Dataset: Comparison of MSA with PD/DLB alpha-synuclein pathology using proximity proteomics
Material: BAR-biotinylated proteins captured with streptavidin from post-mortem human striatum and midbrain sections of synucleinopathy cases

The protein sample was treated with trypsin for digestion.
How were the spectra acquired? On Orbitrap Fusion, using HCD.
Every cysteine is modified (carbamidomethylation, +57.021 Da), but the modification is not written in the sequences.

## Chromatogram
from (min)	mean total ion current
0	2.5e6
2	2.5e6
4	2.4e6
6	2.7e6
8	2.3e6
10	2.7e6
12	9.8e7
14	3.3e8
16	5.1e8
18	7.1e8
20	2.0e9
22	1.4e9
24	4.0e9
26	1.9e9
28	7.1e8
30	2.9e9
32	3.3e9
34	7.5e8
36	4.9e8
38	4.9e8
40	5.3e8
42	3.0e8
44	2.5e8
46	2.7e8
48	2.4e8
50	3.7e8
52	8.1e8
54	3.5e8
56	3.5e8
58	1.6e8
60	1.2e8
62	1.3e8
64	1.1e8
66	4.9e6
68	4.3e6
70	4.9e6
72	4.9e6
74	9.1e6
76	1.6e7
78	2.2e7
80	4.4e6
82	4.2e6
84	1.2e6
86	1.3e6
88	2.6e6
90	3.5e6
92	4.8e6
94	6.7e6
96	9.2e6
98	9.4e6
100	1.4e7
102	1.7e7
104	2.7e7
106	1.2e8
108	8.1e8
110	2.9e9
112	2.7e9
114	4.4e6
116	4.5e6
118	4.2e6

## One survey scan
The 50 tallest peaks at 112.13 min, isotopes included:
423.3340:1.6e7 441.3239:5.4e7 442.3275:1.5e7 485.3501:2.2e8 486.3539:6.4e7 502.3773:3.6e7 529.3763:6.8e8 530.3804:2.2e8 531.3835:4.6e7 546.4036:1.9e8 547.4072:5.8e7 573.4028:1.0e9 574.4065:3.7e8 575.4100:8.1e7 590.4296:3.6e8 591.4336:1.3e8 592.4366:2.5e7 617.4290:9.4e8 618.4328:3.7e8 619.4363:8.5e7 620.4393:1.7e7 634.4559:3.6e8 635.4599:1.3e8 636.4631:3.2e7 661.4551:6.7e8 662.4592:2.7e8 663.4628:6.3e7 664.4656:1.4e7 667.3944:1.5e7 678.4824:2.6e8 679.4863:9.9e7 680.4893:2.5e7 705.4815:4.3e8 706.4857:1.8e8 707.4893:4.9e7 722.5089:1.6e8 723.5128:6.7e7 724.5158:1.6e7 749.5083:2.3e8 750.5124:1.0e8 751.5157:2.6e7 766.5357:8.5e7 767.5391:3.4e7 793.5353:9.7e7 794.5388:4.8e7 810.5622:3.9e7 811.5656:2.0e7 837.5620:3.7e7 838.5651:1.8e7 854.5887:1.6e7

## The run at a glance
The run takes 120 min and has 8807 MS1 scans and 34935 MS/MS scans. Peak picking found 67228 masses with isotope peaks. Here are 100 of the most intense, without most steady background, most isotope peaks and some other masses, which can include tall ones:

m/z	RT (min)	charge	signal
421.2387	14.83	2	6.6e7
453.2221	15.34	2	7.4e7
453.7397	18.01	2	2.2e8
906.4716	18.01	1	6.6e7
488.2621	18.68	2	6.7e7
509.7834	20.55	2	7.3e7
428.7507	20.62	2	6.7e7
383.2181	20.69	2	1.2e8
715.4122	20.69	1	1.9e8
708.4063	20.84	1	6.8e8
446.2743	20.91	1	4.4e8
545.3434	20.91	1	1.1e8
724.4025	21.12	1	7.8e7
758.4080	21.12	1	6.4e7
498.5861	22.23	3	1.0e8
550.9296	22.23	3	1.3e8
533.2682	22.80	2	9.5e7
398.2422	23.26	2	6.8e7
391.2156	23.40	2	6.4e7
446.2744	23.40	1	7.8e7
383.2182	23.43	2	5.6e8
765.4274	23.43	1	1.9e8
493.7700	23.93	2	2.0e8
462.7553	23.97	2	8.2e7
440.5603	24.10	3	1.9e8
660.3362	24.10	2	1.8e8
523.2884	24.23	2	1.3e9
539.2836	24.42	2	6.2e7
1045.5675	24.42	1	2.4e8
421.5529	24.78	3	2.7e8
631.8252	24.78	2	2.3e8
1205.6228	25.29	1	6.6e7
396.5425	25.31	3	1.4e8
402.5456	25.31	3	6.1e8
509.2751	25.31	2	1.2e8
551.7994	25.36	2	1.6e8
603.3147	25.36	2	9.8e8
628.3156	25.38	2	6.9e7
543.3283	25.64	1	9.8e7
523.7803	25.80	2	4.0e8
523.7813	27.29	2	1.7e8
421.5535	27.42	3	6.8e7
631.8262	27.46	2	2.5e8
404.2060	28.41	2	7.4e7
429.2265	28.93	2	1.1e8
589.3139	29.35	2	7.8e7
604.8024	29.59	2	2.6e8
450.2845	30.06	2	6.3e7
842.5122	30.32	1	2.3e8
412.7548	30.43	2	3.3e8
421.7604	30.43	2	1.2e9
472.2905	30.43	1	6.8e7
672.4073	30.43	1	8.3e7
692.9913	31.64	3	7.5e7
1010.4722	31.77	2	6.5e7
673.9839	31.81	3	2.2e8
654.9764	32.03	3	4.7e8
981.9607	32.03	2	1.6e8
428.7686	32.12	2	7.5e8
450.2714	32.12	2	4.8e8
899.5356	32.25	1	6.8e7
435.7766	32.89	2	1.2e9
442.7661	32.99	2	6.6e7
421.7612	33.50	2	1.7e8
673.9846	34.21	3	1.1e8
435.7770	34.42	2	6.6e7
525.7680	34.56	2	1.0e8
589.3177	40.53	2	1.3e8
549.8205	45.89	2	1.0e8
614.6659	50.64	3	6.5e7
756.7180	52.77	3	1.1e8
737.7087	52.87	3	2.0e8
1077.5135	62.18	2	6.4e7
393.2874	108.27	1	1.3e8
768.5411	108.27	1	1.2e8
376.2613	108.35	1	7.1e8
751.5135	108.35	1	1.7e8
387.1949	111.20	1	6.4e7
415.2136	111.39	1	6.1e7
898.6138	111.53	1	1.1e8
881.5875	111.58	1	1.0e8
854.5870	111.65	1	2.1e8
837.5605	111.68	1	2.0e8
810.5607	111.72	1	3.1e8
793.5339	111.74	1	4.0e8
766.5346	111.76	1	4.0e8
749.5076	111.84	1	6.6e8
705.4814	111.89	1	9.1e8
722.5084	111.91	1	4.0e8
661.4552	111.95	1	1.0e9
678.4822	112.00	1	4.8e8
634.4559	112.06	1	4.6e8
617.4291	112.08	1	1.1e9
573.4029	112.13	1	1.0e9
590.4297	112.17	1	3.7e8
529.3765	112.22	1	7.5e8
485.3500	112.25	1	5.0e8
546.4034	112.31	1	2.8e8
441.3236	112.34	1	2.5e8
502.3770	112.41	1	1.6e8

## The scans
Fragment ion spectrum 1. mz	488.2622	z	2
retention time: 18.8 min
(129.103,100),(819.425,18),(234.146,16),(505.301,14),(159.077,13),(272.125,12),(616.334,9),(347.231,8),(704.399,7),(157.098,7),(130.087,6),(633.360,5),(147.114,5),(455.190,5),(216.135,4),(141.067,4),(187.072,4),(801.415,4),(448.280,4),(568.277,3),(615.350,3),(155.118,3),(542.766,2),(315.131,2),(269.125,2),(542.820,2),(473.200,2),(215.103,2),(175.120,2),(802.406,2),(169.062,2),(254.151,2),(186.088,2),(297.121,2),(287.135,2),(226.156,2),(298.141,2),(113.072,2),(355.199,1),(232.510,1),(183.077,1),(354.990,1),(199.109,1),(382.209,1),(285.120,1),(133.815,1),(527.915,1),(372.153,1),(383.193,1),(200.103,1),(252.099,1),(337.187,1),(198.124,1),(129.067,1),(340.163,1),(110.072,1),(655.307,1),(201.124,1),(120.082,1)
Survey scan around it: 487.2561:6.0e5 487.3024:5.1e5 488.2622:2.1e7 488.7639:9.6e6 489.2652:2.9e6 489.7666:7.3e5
Sequence: GVDAQGTLSK
Conf.: 0.99
Source protein: Myelin basic protein (MBP, P02686)
Identified fragments:
ion	m/z
a2	129.103
y8	819.425
y2	234.146
y5	505.301
internal GT	159.077
b3	272.125
y6-NH3	616.334
y3	347.231
y7	704.399
b2	157.098
y1-NH3	130.087
y6	633.360
y1	147.114
y2-H2O	216.135
internal GT-H2O	141.067
internal DA	187.072
y8-H2O	801.415
y4	448.280
y6-H2O	615.350
internal DAQ	315.131
internal QGT-H2O	269.125
internal VD	215.103
y8-NH3	802.406
internal QG	186.088
internal QGT	287.135
internal DAQG	372.153
internal AQ	200.103
internal LS	201.124

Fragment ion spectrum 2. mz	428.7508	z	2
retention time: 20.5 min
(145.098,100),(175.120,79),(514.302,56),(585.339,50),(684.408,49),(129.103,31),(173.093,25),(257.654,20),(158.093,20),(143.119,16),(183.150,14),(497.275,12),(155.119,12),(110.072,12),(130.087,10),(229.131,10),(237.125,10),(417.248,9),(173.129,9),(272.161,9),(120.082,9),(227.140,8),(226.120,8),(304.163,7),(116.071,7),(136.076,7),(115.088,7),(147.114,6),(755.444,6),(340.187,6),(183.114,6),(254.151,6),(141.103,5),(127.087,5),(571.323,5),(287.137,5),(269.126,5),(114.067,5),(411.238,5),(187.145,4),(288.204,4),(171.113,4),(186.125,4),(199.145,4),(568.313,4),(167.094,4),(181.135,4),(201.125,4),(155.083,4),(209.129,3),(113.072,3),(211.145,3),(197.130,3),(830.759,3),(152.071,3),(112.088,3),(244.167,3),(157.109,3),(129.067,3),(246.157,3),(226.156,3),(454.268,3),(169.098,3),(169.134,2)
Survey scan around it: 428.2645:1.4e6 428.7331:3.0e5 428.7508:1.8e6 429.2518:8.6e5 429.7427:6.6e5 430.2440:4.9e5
Sequence: TAVAPIER
Conf.: 0.99
Source protein: ADP/ATP translocase 2 (SLC25A5, P05141) (or a close relative)
Identified fragments:
ion	m/z
a2	145.098
y1	175.120
y4	514.302
y5	585.339
y6	684.408
b2	173.093
y4 2+	257.654
y1-NH3	158.093
internal AV-CO	143.119
internal PI-CO	183.150
y4-NH3	497.275
y3	417.248
b3	272.161
y2	304.163
y7	755.444
internal PIE	340.187
b3-H2O	254.151
internal AP-CO	141.103
y2-NH3	287.137
internal AV	171.113
y5-NH3	568.313
b2-H2O	155.083
internal PI	211.145
R-NH3 immonium	112.088
a3	244.167
y1-H2O	157.109
internal AP	169.098

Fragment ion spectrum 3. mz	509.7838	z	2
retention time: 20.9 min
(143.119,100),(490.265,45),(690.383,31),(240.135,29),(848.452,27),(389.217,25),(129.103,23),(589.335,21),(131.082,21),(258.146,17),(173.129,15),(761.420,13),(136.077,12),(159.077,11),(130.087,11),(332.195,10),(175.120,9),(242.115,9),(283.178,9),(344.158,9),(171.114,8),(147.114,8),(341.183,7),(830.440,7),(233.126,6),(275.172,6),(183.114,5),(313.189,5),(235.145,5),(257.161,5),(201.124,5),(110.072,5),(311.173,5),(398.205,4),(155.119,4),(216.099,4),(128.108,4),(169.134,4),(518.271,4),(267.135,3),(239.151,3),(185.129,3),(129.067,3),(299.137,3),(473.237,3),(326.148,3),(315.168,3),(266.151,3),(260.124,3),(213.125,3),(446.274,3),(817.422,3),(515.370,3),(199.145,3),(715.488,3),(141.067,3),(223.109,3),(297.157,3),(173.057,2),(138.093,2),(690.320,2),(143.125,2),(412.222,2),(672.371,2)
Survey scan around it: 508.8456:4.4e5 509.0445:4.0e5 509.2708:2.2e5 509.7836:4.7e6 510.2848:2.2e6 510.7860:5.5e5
Sequence: GLSATVTGGQK
Conf.: 0.99
Source protein: Myelin proteolipid protein (PLP1, P60201)
Identified fragments:
ion	m/z
a2	143.119
y5	490.265
y7	690.383
b3-H2O	240.135
y9	848.452
y4	389.217
y1-H2O	129.103
y6	589.335
internal SA-CO	131.082
b3	258.146
internal LS-CO	173.129
y8	761.420
internal SA	159.077
y1-NH3	130.087
y3	332.195
internal SAT-H2O	242.115
internal TGGQ	344.158
b2	171.114
y1	147.114
y9-H2O	830.440
y2	275.172
internal LS-H2O	183.114
y2-H2O	257.161
internal LS	201.124
b4-H2O	311.173
internal TGG	216.099
y5-NH3	473.237
y3-NH3	315.168
internal SAT	260.124
internal SA-H2O	141.067
b5-H2O	412.222
y7-H2O	672.371

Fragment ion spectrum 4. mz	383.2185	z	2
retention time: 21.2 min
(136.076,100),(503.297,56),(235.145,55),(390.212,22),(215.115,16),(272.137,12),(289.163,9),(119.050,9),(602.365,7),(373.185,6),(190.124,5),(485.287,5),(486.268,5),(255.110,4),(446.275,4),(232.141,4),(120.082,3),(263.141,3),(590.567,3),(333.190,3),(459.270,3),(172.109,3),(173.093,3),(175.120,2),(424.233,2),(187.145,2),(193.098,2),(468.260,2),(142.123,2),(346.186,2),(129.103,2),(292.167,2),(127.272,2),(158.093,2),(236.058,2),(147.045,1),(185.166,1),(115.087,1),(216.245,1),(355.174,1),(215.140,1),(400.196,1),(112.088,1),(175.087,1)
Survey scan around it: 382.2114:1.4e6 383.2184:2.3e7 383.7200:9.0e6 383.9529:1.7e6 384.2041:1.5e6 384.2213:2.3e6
Sequence: VYITGGR
Conf.: 0.95
Source protein: Ectoderm-neural cortex protein 1 (ENC1, O14682)
Identified fragments:
ion	m/z
Y immonium	136.076
y5	503.297
a2	235.145
y4	390.212
y2-NH3	215.115
y3-NH3	272.137
y3	289.163
y4-NH3	373.185
y5-H2O	485.287
y5-NH3	486.268
y2	232.141
b2	263.141
y1	175.120
internal IT-CO	187.145
y1-NH3	158.093
internal IT	215.140
R-NH3 immonium	112.088

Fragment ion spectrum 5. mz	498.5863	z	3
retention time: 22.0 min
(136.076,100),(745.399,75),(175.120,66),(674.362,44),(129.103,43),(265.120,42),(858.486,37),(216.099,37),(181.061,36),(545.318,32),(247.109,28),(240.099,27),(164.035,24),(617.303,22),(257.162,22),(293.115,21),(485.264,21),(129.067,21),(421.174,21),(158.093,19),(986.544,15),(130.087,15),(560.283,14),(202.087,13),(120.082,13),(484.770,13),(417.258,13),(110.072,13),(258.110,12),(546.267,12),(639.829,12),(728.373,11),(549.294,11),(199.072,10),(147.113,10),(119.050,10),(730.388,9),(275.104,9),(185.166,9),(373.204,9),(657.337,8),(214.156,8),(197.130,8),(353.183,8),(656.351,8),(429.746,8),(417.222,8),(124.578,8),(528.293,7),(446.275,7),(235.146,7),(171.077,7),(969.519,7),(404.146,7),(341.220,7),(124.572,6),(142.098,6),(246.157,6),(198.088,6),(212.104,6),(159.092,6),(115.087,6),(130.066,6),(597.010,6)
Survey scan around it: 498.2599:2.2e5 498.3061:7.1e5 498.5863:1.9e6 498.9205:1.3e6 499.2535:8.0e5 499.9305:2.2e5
Sequence: SQYEQLAEQNRK
Conf.: 0.99
Source protein: Keratin, type I cytoskeletal 10 (KRT10, P13645) (or a close relative), a common contaminant
Identified fragments:
ion	m/z
Y immonium	136.076
y6	745.399
y5	674.362
y1-H2O	129.103
internal YE-CO	265.120
y7	858.486
b2	216.099
y4	545.318
internal EQ-H2O	240.099
internal YE	293.115
y8-NH3 2+	485.264
internal QYE	421.174
y8	986.544
y1-NH3	130.087
y8-H2O 2+	484.770
y3	417.258
internal EQ	258.110
y10 2+	639.829
y6-NH3	728.373
y9-H2O 2+	549.294
b2-NH3	199.072
y1	147.113
internal YE-H2O	275.104
y6 2+	373.204
y5-NH3	657.337
y5-H2O	656.351
y7 2+	429.746
y4-NH3	528.293
y8-NH3	969.519
b2-H2O	198.088

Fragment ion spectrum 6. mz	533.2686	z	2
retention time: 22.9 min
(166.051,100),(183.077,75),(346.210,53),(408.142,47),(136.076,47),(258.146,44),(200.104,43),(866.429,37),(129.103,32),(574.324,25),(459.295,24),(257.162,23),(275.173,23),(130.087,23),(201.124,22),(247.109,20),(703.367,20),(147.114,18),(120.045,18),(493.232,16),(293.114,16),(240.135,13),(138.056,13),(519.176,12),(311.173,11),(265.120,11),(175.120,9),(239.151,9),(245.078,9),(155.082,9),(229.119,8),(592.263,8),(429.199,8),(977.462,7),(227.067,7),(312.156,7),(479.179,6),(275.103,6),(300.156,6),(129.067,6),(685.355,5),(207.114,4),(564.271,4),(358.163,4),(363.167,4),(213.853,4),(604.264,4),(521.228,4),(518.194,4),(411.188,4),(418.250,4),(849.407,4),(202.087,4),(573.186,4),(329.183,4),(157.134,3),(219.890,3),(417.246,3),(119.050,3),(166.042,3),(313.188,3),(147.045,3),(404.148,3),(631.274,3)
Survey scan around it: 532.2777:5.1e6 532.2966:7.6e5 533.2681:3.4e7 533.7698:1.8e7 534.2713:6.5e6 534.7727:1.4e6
Sequence: AQYEDIAQK
Conf.: 0.99
Source protein: Keratin, type II cytoskeletal 1 (KRT1, P04264) (or a close relative), a common contaminant
Identified fragments:
ion	m/z
b2-NH3	183.077
y3	346.210
internal YED	408.142
Y immonium	136.076
y2-NH3	258.146
b2	200.104
y7	866.429
y1-H2O	129.103
y5	574.324
y4	459.295
y2-H2O	257.162
y2	275.173
y1-NH3	130.087
internal DI-CO	201.124
y6	703.367
y1	147.114
internal YE	293.114
internal YE-CO	265.120
internal ED	245.078
internal DI	229.119
internal EDIA	429.199
y8-NH3	977.462
internal ED-H2O	227.067
internal YE-H2O	275.103
internal DIA	300.156
y6-H2O	685.355
internal EDI	358.163
b3	363.167
internal YEDI	521.228
y7-NH3	849.407
y3-NH3	329.183
internal IAQ	313.188

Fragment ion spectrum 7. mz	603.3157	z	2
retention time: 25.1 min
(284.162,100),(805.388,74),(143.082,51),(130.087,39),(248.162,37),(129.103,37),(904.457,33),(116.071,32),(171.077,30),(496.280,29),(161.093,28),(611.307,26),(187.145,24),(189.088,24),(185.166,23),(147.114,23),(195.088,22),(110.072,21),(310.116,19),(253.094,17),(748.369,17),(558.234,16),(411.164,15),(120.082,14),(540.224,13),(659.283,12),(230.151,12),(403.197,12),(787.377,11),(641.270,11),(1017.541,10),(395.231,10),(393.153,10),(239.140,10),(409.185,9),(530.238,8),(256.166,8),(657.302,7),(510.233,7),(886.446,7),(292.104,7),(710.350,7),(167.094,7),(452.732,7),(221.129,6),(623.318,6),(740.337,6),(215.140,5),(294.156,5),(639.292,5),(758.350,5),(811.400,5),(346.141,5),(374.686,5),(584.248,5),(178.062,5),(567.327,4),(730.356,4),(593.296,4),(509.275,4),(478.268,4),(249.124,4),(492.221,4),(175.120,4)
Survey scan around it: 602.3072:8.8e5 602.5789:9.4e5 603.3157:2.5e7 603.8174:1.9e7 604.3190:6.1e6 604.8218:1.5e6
Sequence: STLVGHDTFTK
Conf.: 0.99
Source protein: Streptavidin (P22629, Streptomyces avidinii), a common contaminant
Identified fragments:
ion	m/z
b3-H2O	284.162
y7	805.388
y1-NH3	130.087
y2	248.162
y1-H2O	129.103
y8	904.457
b2-H2O	171.077
y4	496.280
a2	161.093
y5	611.307
internal TL-CO	187.145
b2	189.088
y1	147.114
internal GH	195.088
H immonium	110.072
internal GHD	310.116
internal HD	253.094
y6	748.369
internal GHDT	411.164
F immonium	120.082
y2-H2O	230.151
y7 2+	403.197
y7-H2O	787.377
y9	1017.541
y3	395.231
internal VGHD	409.185
y8-H2O	886.446
b7	710.350
internal GH-CO	167.094
y8 2+	452.732
internal TF-CO	221.129
internal TL	215.140
internal VGH	294.156
b8	811.400
y6 2+	374.686
y6-H2O	730.356
y5-H2O	593.296
y9 2+	509.275
y4-H2O	478.268
internal TF	249.124

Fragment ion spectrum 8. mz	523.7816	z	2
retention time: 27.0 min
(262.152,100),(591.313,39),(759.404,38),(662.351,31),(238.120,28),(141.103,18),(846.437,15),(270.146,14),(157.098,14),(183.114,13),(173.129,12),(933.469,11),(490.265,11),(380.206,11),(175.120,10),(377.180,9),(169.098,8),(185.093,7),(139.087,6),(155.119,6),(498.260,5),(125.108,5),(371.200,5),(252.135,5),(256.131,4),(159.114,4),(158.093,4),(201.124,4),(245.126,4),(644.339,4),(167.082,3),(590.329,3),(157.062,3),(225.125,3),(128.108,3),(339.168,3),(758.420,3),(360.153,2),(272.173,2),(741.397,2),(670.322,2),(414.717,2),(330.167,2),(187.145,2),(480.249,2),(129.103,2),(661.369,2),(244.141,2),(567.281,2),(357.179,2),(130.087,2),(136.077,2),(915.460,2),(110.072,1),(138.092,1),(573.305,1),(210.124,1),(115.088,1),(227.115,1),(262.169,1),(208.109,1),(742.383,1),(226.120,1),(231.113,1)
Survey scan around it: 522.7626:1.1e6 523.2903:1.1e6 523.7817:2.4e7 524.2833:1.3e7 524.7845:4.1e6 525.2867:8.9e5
Sequence: LSSPATLN(+0.98)SR
Conf.: 0.99
Source protein: Trypsin (P00761, Sus scrofa), a common contaminant
Identified fragments:
ion	m/z
y2	262.152
y5	591.313
y7	759.404
y6	662.351
internal SPA-H2O	238.120
internal PA-CO	141.103
y8	846.437
b3-H2O	270.146
internal SP-CO	157.098
b2-H2O	183.114
a2	173.129
y9	933.469
y4	490.265
y7 2+	380.206
y1	175.120
y3	377.180
internal PA	169.098
internal SP	185.093
internal PATLN(+0.98)	498.260
y7-H2O 2+	371.200
internal SPA	256.131
y1-NH3	158.093
b2	201.124
y2-NH3	245.126
y6-H2O	644.339
internal SP-H2O	167.082
y3-NH3	360.153
y7-H2O	741.397
y8-H2O 2+	414.717
internal TLN(+0.98)	330.167
y2-H2O	244.141
internal SPAT	357.179
y9-H2O	915.460
y5-H2O	573.305
y7-NH3	742.383

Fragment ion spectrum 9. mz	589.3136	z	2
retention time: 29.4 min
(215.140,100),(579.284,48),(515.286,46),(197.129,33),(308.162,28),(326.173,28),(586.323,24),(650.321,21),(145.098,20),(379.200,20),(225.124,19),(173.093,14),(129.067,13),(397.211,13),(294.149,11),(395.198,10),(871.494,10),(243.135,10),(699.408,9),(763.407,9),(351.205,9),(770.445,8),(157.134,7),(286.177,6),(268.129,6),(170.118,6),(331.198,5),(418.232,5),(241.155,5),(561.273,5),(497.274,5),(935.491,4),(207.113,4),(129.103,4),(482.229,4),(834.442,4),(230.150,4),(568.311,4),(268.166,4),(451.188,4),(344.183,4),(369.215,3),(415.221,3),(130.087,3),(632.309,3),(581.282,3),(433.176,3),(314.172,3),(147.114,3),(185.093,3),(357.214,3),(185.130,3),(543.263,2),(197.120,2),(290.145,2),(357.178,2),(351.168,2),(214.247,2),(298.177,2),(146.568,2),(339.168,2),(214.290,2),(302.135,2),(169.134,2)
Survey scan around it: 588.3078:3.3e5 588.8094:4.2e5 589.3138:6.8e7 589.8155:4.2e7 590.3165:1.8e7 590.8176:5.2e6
Sequence: EITALAPSTM(+15.99)K
Conf.: 0.99
Source protein: Actin, cytoplasmic 2 (ACTG1, P63261) (or a close relative)
Identified fragments:
ion	m/z
a2	215.140
y5	579.284
y5-CH4SO	515.286
b3-H2O	326.173
y6-CH4SO	586.323
y6	650.321
internal TA-CO	145.098
b2-H2O	225.124
internal TA	173.093
b4-H2O	397.211
y2	294.149
y3	395.198
y9-CH4SO	871.494
b2	243.135
y7-CH4SO	699.408
y7	763.407
y8-CH4SO	770.445
internal AL-CO	157.134
internal ITA	286.177
y3-CH4SO	331.198
y4-CH4SO	418.232
y5-H2O	561.273
y9	935.491
y1-H2O	129.103
y4	482.229
y8	834.442
y2-CH4SO	230.150
internal ITA-H2O	268.166
b3	344.183
internal LAPS	369.215
b4	415.221
y1-NH3	130.087
y6-H2O	632.309
internal PSTM(+15.99)	433.176
y1	147.114
internal PS	185.093
internal TALA	357.214
internal AL	185.130
y5 2+	290.145
internal APST	357.178

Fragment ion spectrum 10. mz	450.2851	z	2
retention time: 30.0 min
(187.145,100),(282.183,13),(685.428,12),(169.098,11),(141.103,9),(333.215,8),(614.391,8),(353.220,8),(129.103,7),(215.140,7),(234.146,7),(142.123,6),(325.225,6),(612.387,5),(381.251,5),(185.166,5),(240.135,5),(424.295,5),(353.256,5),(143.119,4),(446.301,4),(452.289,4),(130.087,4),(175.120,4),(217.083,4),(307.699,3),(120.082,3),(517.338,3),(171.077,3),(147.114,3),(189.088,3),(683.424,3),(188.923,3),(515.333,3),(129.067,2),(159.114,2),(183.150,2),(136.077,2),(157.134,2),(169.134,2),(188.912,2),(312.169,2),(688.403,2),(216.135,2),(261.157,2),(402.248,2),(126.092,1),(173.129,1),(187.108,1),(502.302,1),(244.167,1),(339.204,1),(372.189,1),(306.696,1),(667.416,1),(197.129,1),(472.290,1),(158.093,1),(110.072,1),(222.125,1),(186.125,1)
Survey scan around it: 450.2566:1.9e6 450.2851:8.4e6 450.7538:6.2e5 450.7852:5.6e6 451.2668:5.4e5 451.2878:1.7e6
Sequence: TIAPALVSK
Conf.: 0.99
Source protein: Alpha-enolase (ENO1, P06733)
Identified fragments:
ion	m/z
a2	187.145
internal IAP	282.183
y7	685.428
internal AP	169.098
internal AP-CO	141.103
y3	333.215
y6	614.391
internal IAPA	353.220
y1-H2O	129.103
b2	215.140
y2	234.146
internal PALV	381.251
internal APA	240.135
y4	446.301
y1-NH3	130.087
y6 2+	307.699
y5	517.338
y1	147.114
internal VS-CO	159.114
y2-H2O	216.135
internal VS	187.108
y7-H2O	667.416
b2-H2O	197.129
Looks chimeric with: TDAPLNIR, 2+, precursor 450.25. Ions: y1 175.120, b2 217.083, y3 402.248, y4 515.333, y5 612.387, y6 683.424

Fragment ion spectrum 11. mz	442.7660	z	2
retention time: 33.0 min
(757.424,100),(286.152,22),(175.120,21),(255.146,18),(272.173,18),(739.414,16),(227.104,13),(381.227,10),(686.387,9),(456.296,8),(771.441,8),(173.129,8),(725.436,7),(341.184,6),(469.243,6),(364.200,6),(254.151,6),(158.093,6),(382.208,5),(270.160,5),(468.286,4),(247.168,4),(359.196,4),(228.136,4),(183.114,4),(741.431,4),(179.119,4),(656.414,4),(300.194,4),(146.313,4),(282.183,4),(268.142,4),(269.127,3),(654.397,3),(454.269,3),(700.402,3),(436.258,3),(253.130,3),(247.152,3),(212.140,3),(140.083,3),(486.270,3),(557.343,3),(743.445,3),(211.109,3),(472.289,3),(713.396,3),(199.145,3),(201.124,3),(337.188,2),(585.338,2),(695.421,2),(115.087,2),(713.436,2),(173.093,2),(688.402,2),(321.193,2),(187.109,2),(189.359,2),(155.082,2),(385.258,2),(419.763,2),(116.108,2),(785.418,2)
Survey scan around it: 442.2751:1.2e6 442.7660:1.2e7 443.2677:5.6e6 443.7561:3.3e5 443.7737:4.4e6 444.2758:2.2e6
Sequence: LADILSPR
Conf.: 0.90
Source protein: Rho guanine nucleotide exchange factor 17 (ARHGEF17, Q96PE2)
Identified fragments:
ion	m/z
y1	175.120
y2-NH3	255.146
y2	272.173
y7	771.441
y1-NH3	158.093
y4-NH3 2+	228.136
y6	700.402
y4	472.289

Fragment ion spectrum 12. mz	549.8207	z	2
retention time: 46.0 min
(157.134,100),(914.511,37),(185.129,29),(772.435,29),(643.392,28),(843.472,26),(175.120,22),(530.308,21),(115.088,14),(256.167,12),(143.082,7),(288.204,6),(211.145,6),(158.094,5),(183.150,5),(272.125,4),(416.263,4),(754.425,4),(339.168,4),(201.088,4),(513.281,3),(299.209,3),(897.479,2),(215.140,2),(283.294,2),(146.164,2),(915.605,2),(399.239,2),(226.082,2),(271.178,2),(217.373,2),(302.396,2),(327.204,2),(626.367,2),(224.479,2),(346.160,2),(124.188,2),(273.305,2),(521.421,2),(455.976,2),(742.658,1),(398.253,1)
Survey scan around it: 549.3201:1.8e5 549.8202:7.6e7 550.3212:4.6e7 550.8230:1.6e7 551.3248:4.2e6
Sequence: ALAAELNQLR
Conf.: 0.99
Source protein: Glial fibrillary acidic protein (GFAP, P14136)
Identified fragments:
ion	m/z
a2	157.134
y8	914.511
b2	185.129
y6	772.435
y5	643.392
y7	843.472
y1	175.120
y4	530.308
internal AA-CO	115.088
b3	256.167
internal AA	143.082
y2	288.204
y1-NH3	158.094
internal AAE	272.125
y3	416.263
y6-H2O	754.425
internal AE	201.088
y4-NH3	513.281
a4	299.209
y8-NH3	897.479
y3-NH3	399.239
y2-NH3	271.178
b4	327.204
y5-NH3	626.367
y3-H2O	398.253

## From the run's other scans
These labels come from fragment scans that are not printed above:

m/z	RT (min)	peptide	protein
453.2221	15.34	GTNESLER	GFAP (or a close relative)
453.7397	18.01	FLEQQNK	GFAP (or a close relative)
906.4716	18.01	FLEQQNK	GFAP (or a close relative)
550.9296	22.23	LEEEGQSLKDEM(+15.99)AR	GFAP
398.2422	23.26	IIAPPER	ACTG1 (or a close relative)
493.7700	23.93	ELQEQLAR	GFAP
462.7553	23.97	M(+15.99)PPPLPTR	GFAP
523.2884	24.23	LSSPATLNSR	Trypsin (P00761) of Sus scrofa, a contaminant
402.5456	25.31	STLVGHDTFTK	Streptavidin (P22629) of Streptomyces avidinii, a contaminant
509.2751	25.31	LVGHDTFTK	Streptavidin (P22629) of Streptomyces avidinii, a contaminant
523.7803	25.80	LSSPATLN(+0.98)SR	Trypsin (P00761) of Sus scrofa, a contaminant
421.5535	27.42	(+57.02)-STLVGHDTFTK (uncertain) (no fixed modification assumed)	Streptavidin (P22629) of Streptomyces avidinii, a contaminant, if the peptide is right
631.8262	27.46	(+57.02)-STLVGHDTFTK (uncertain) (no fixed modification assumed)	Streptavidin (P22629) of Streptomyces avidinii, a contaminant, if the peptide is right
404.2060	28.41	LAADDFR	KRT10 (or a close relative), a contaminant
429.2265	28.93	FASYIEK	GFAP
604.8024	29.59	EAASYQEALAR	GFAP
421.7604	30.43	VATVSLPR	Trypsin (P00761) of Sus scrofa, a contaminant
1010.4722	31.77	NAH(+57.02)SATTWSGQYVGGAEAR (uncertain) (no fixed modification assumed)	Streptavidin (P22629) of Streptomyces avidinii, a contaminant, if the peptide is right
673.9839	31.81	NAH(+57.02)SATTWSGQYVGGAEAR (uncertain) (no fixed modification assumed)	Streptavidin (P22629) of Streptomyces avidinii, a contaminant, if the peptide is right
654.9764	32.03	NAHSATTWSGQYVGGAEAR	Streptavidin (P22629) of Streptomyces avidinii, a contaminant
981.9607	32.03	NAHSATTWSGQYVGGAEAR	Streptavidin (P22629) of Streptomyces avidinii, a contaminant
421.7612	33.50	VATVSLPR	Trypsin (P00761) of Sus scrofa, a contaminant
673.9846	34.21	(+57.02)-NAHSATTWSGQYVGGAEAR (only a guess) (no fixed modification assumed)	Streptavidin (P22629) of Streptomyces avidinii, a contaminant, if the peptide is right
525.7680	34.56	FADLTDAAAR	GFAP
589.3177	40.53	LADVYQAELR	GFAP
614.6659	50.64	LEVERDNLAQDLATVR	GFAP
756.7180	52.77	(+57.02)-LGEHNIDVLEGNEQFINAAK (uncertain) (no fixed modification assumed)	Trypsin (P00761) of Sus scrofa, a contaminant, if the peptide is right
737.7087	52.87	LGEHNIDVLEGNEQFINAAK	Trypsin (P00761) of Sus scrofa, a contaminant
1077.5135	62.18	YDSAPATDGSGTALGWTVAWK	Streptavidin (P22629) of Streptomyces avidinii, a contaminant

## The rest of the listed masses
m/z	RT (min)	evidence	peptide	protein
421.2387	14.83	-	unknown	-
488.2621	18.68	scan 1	GVDAQGTLSK	MBP
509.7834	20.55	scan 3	GLSATVTGGQK	PLP1
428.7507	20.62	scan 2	TAVAPIER	SLC25A5 (or a close relative)
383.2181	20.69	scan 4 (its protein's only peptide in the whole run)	VYITGGR	ENC1 (rests on one peptide)
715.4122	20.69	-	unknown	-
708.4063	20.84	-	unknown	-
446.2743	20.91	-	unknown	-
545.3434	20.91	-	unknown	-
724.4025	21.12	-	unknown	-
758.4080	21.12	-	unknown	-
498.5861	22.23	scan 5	SQYEQLAEQNRK	KRT10 (or a close relative), a contaminant
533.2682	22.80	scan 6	AQYEDIAQK	KRT1 (or a close relative), a contaminant
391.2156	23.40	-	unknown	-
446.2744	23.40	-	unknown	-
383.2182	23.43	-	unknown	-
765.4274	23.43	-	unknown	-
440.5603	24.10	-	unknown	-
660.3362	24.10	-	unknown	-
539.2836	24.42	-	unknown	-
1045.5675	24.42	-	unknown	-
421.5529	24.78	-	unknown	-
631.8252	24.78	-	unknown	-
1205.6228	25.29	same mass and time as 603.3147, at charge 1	STLVGHDTFTK	Streptavidin (P22629) of Streptomyces avidinii, a contaminant
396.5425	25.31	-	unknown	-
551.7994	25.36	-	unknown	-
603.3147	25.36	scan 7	STLVGHDTFTK	Streptavidin (P22629) of Streptomyces avidinii, a contaminant
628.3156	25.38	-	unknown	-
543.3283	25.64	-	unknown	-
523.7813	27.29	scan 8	LSSPATLN(+0.98)SR	Trypsin (P00761) of Sus scrofa, a contaminant
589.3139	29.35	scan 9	EITALAPSTM(+15.99)K	ACTG1 (or a close relative)
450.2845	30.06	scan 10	TIAPALVSK	ENO1
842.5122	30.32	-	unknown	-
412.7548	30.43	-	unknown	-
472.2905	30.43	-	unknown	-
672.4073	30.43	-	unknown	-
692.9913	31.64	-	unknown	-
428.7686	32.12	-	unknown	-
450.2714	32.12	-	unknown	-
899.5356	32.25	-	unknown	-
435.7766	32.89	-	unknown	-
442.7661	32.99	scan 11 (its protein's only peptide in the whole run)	LADILSPR	ARHGEF17 (rests on one peptide)
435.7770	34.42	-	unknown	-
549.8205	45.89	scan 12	ALAAELNQLR	GFAP
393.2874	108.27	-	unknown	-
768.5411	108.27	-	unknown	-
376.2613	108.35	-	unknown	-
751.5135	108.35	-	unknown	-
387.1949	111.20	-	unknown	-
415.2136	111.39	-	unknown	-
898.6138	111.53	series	probably a PEG-type polymer or detergent, one of a series 44.026 Da apart in neutral mass	-
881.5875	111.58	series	probably a PEG-type polymer or detergent, one of a series 44.026 Da apart in neutral mass	-
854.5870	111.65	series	probably a PEG-type polymer or detergent, one of a series 44.026 Da apart in neutral mass	-
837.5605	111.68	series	probably a PEG-type polymer or detergent, one of a series 44.026 Da apart in neutral mass	-
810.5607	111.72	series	probably a PEG-type polymer or detergent, one of a series 44.026 Da apart in neutral mass	-
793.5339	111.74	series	probably a PEG-type polymer or detergent, one of a series 44.026 Da apart in neutral mass	-
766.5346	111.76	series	probably a PEG-type polymer or detergent, one of a series 44.026 Da apart in neutral mass	-
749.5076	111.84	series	probably a PEG-type polymer or detergent, one of a series 44.026 Da apart in neutral mass	-
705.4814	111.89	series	probably a PEG-type polymer or detergent, one of a series 44.026 Da apart in neutral mass	-
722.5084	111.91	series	probably a PEG-type polymer or detergent, one of a series 44.026 Da apart in neutral mass	-
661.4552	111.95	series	probably a PEG-type polymer or detergent, one of a series 44.026 Da apart in neutral mass	-
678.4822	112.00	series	probably a PEG-type polymer or detergent, one of a series 44.026 Da apart in neutral mass	-
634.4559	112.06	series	probably a PEG-type polymer or detergent, one of a series 44.026 Da apart in neutral mass	-
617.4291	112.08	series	probably a PEG-type polymer or detergent, one of a series 44.026 Da apart in neutral mass	-
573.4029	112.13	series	probably a PEG-type polymer or detergent, one of a series 44.026 Da apart in neutral mass	-
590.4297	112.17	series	probably a PEG-type polymer or detergent, one of a series 44.026 Da apart in neutral mass	-
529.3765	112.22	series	probably a PEG-type polymer or detergent, one of a series 44.026 Da apart in neutral mass	-
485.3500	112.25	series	probably a PEG-type polymer or detergent, one of a series 44.026 Da apart in neutral mass	-
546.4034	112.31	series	probably a PEG-type polymer or detergent, one of a series 44.026 Da apart in neutral mass	-
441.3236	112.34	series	probably a PEG-type polymer or detergent, one of a series 44.026 Da apart in neutral mass	-
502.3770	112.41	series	probably a PEG-type polymer or detergent, one of a series 44.026 Da apart in neutral mass	-

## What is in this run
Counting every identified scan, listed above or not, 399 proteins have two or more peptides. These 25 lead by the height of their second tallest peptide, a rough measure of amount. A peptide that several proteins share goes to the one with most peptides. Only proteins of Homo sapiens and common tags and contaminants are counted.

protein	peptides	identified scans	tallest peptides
Trypsin (P00761, Sus scrofa), a common contaminant	9	86	1.3e9 1.2e9 2.0e8
Streptavidin (P22629, Streptomyces avidinii), a common contaminant	21	423	9.8e8 4.7e8 1.2e8
Glial fibrillary acidic protein (GFAP, P14136)	50	223	2.6e8 2.2e8 2.0e8
Keratin, type II cytoskeletal 1 (KRT1, P04264), a common contaminant	44	118	1.2e8 9.5e7 5.7e7
Keratin, type I cytoskeletal 10 (KRT10, P13645), a common contaminant	31	75	1.0e8 7.4e7 6.0e7
Actin, cytoplasmic 2 (ACTG1, P63261) (or a close relative)	25	69	7.8e7 6.8e7 5.3e7
Myelin basic protein (MBP, P02686)	13	36	6.7e7 6.1e7 2.6e7
Tubulin alpha-1A chain (TUBA1A, Q71U36) (or a close relative)	21	52	5.9e7 5.7e7 5.2e7
Glutamate dehydrogenase 1, mitochondrial (GLUD1, P00367)	23	53	4.4e7 4.3e7 3.8e7
Albumin (ALB, P02769, Bos taurus), a common contaminant	42	99	5.2e7 4.2e7 3.2e7
ADP/ATP translocase 2 (SLC25A5, P05141)	11	17	6.7e7 4.2e7 6.3e6
Keratin, type II cytoskeletal 2 epidermal (KRT2, P35908), a common contaminant	33	57	4.2e7 3.9e7 2.6e7
Keratin, type I cytoskeletal 9 (KRT9, P35527), a common contaminant	14	41	5.5e7 3.9e7 2.0e7
Neurofilament medium polypeptide (NEFM, P07197)	31	56	3.8e7 3.5e7 2.5e7
Glyceraldehyde-3-phosphate dehydrogenase (GAPDH, P04406)	9	23	4.0e7 3.2e7 2.2e7
Alpha-enolase (ENO1, P06733)	16	24	6.3e7 3.1e7 1.8e7
Neurofilament light polypeptide (NEFL, P07196)	29	52	3.1e7 3.0e7 2.9e7
Malate dehydrogenase, mitochondrial (MDH2, P40926)	15	32	2.9e7 2.9e7 2.1e7
L-lactate dehydrogenase B chain (LDHB, P07195)	8	13	2.7e7 2.4e7 1.2e7
Tubulin beta-4A chain (TUBB4A, P04350)	21	85	2.9e7 2.3e7 2.1e7
Aconitate hydratase, mitochondrial (ACO2, Q99798)	20	33	2.3e7 2.3e7 8.0e6
2',3'-cyclic-nucleotide 3'-phosphodiesterase (CNP, P09543)	31	75	4.7e7 2.2e7 1.9e7
Dihydropyrimidinase-related protein 2 (DPYSL2, Q16555)	20	40	2.7e7 1.9e7 1.3e7
Isocitrate dehydrogenase [NADP], mitochondrial (IDH2, P48735)	12	27	2.0e7 1.8e7 1.5e7
Propionyl-CoA carboxylase alpha chain, mitochondrial (PCCA, P05165)	29	57	1.9e7 1.7e7 1.6e7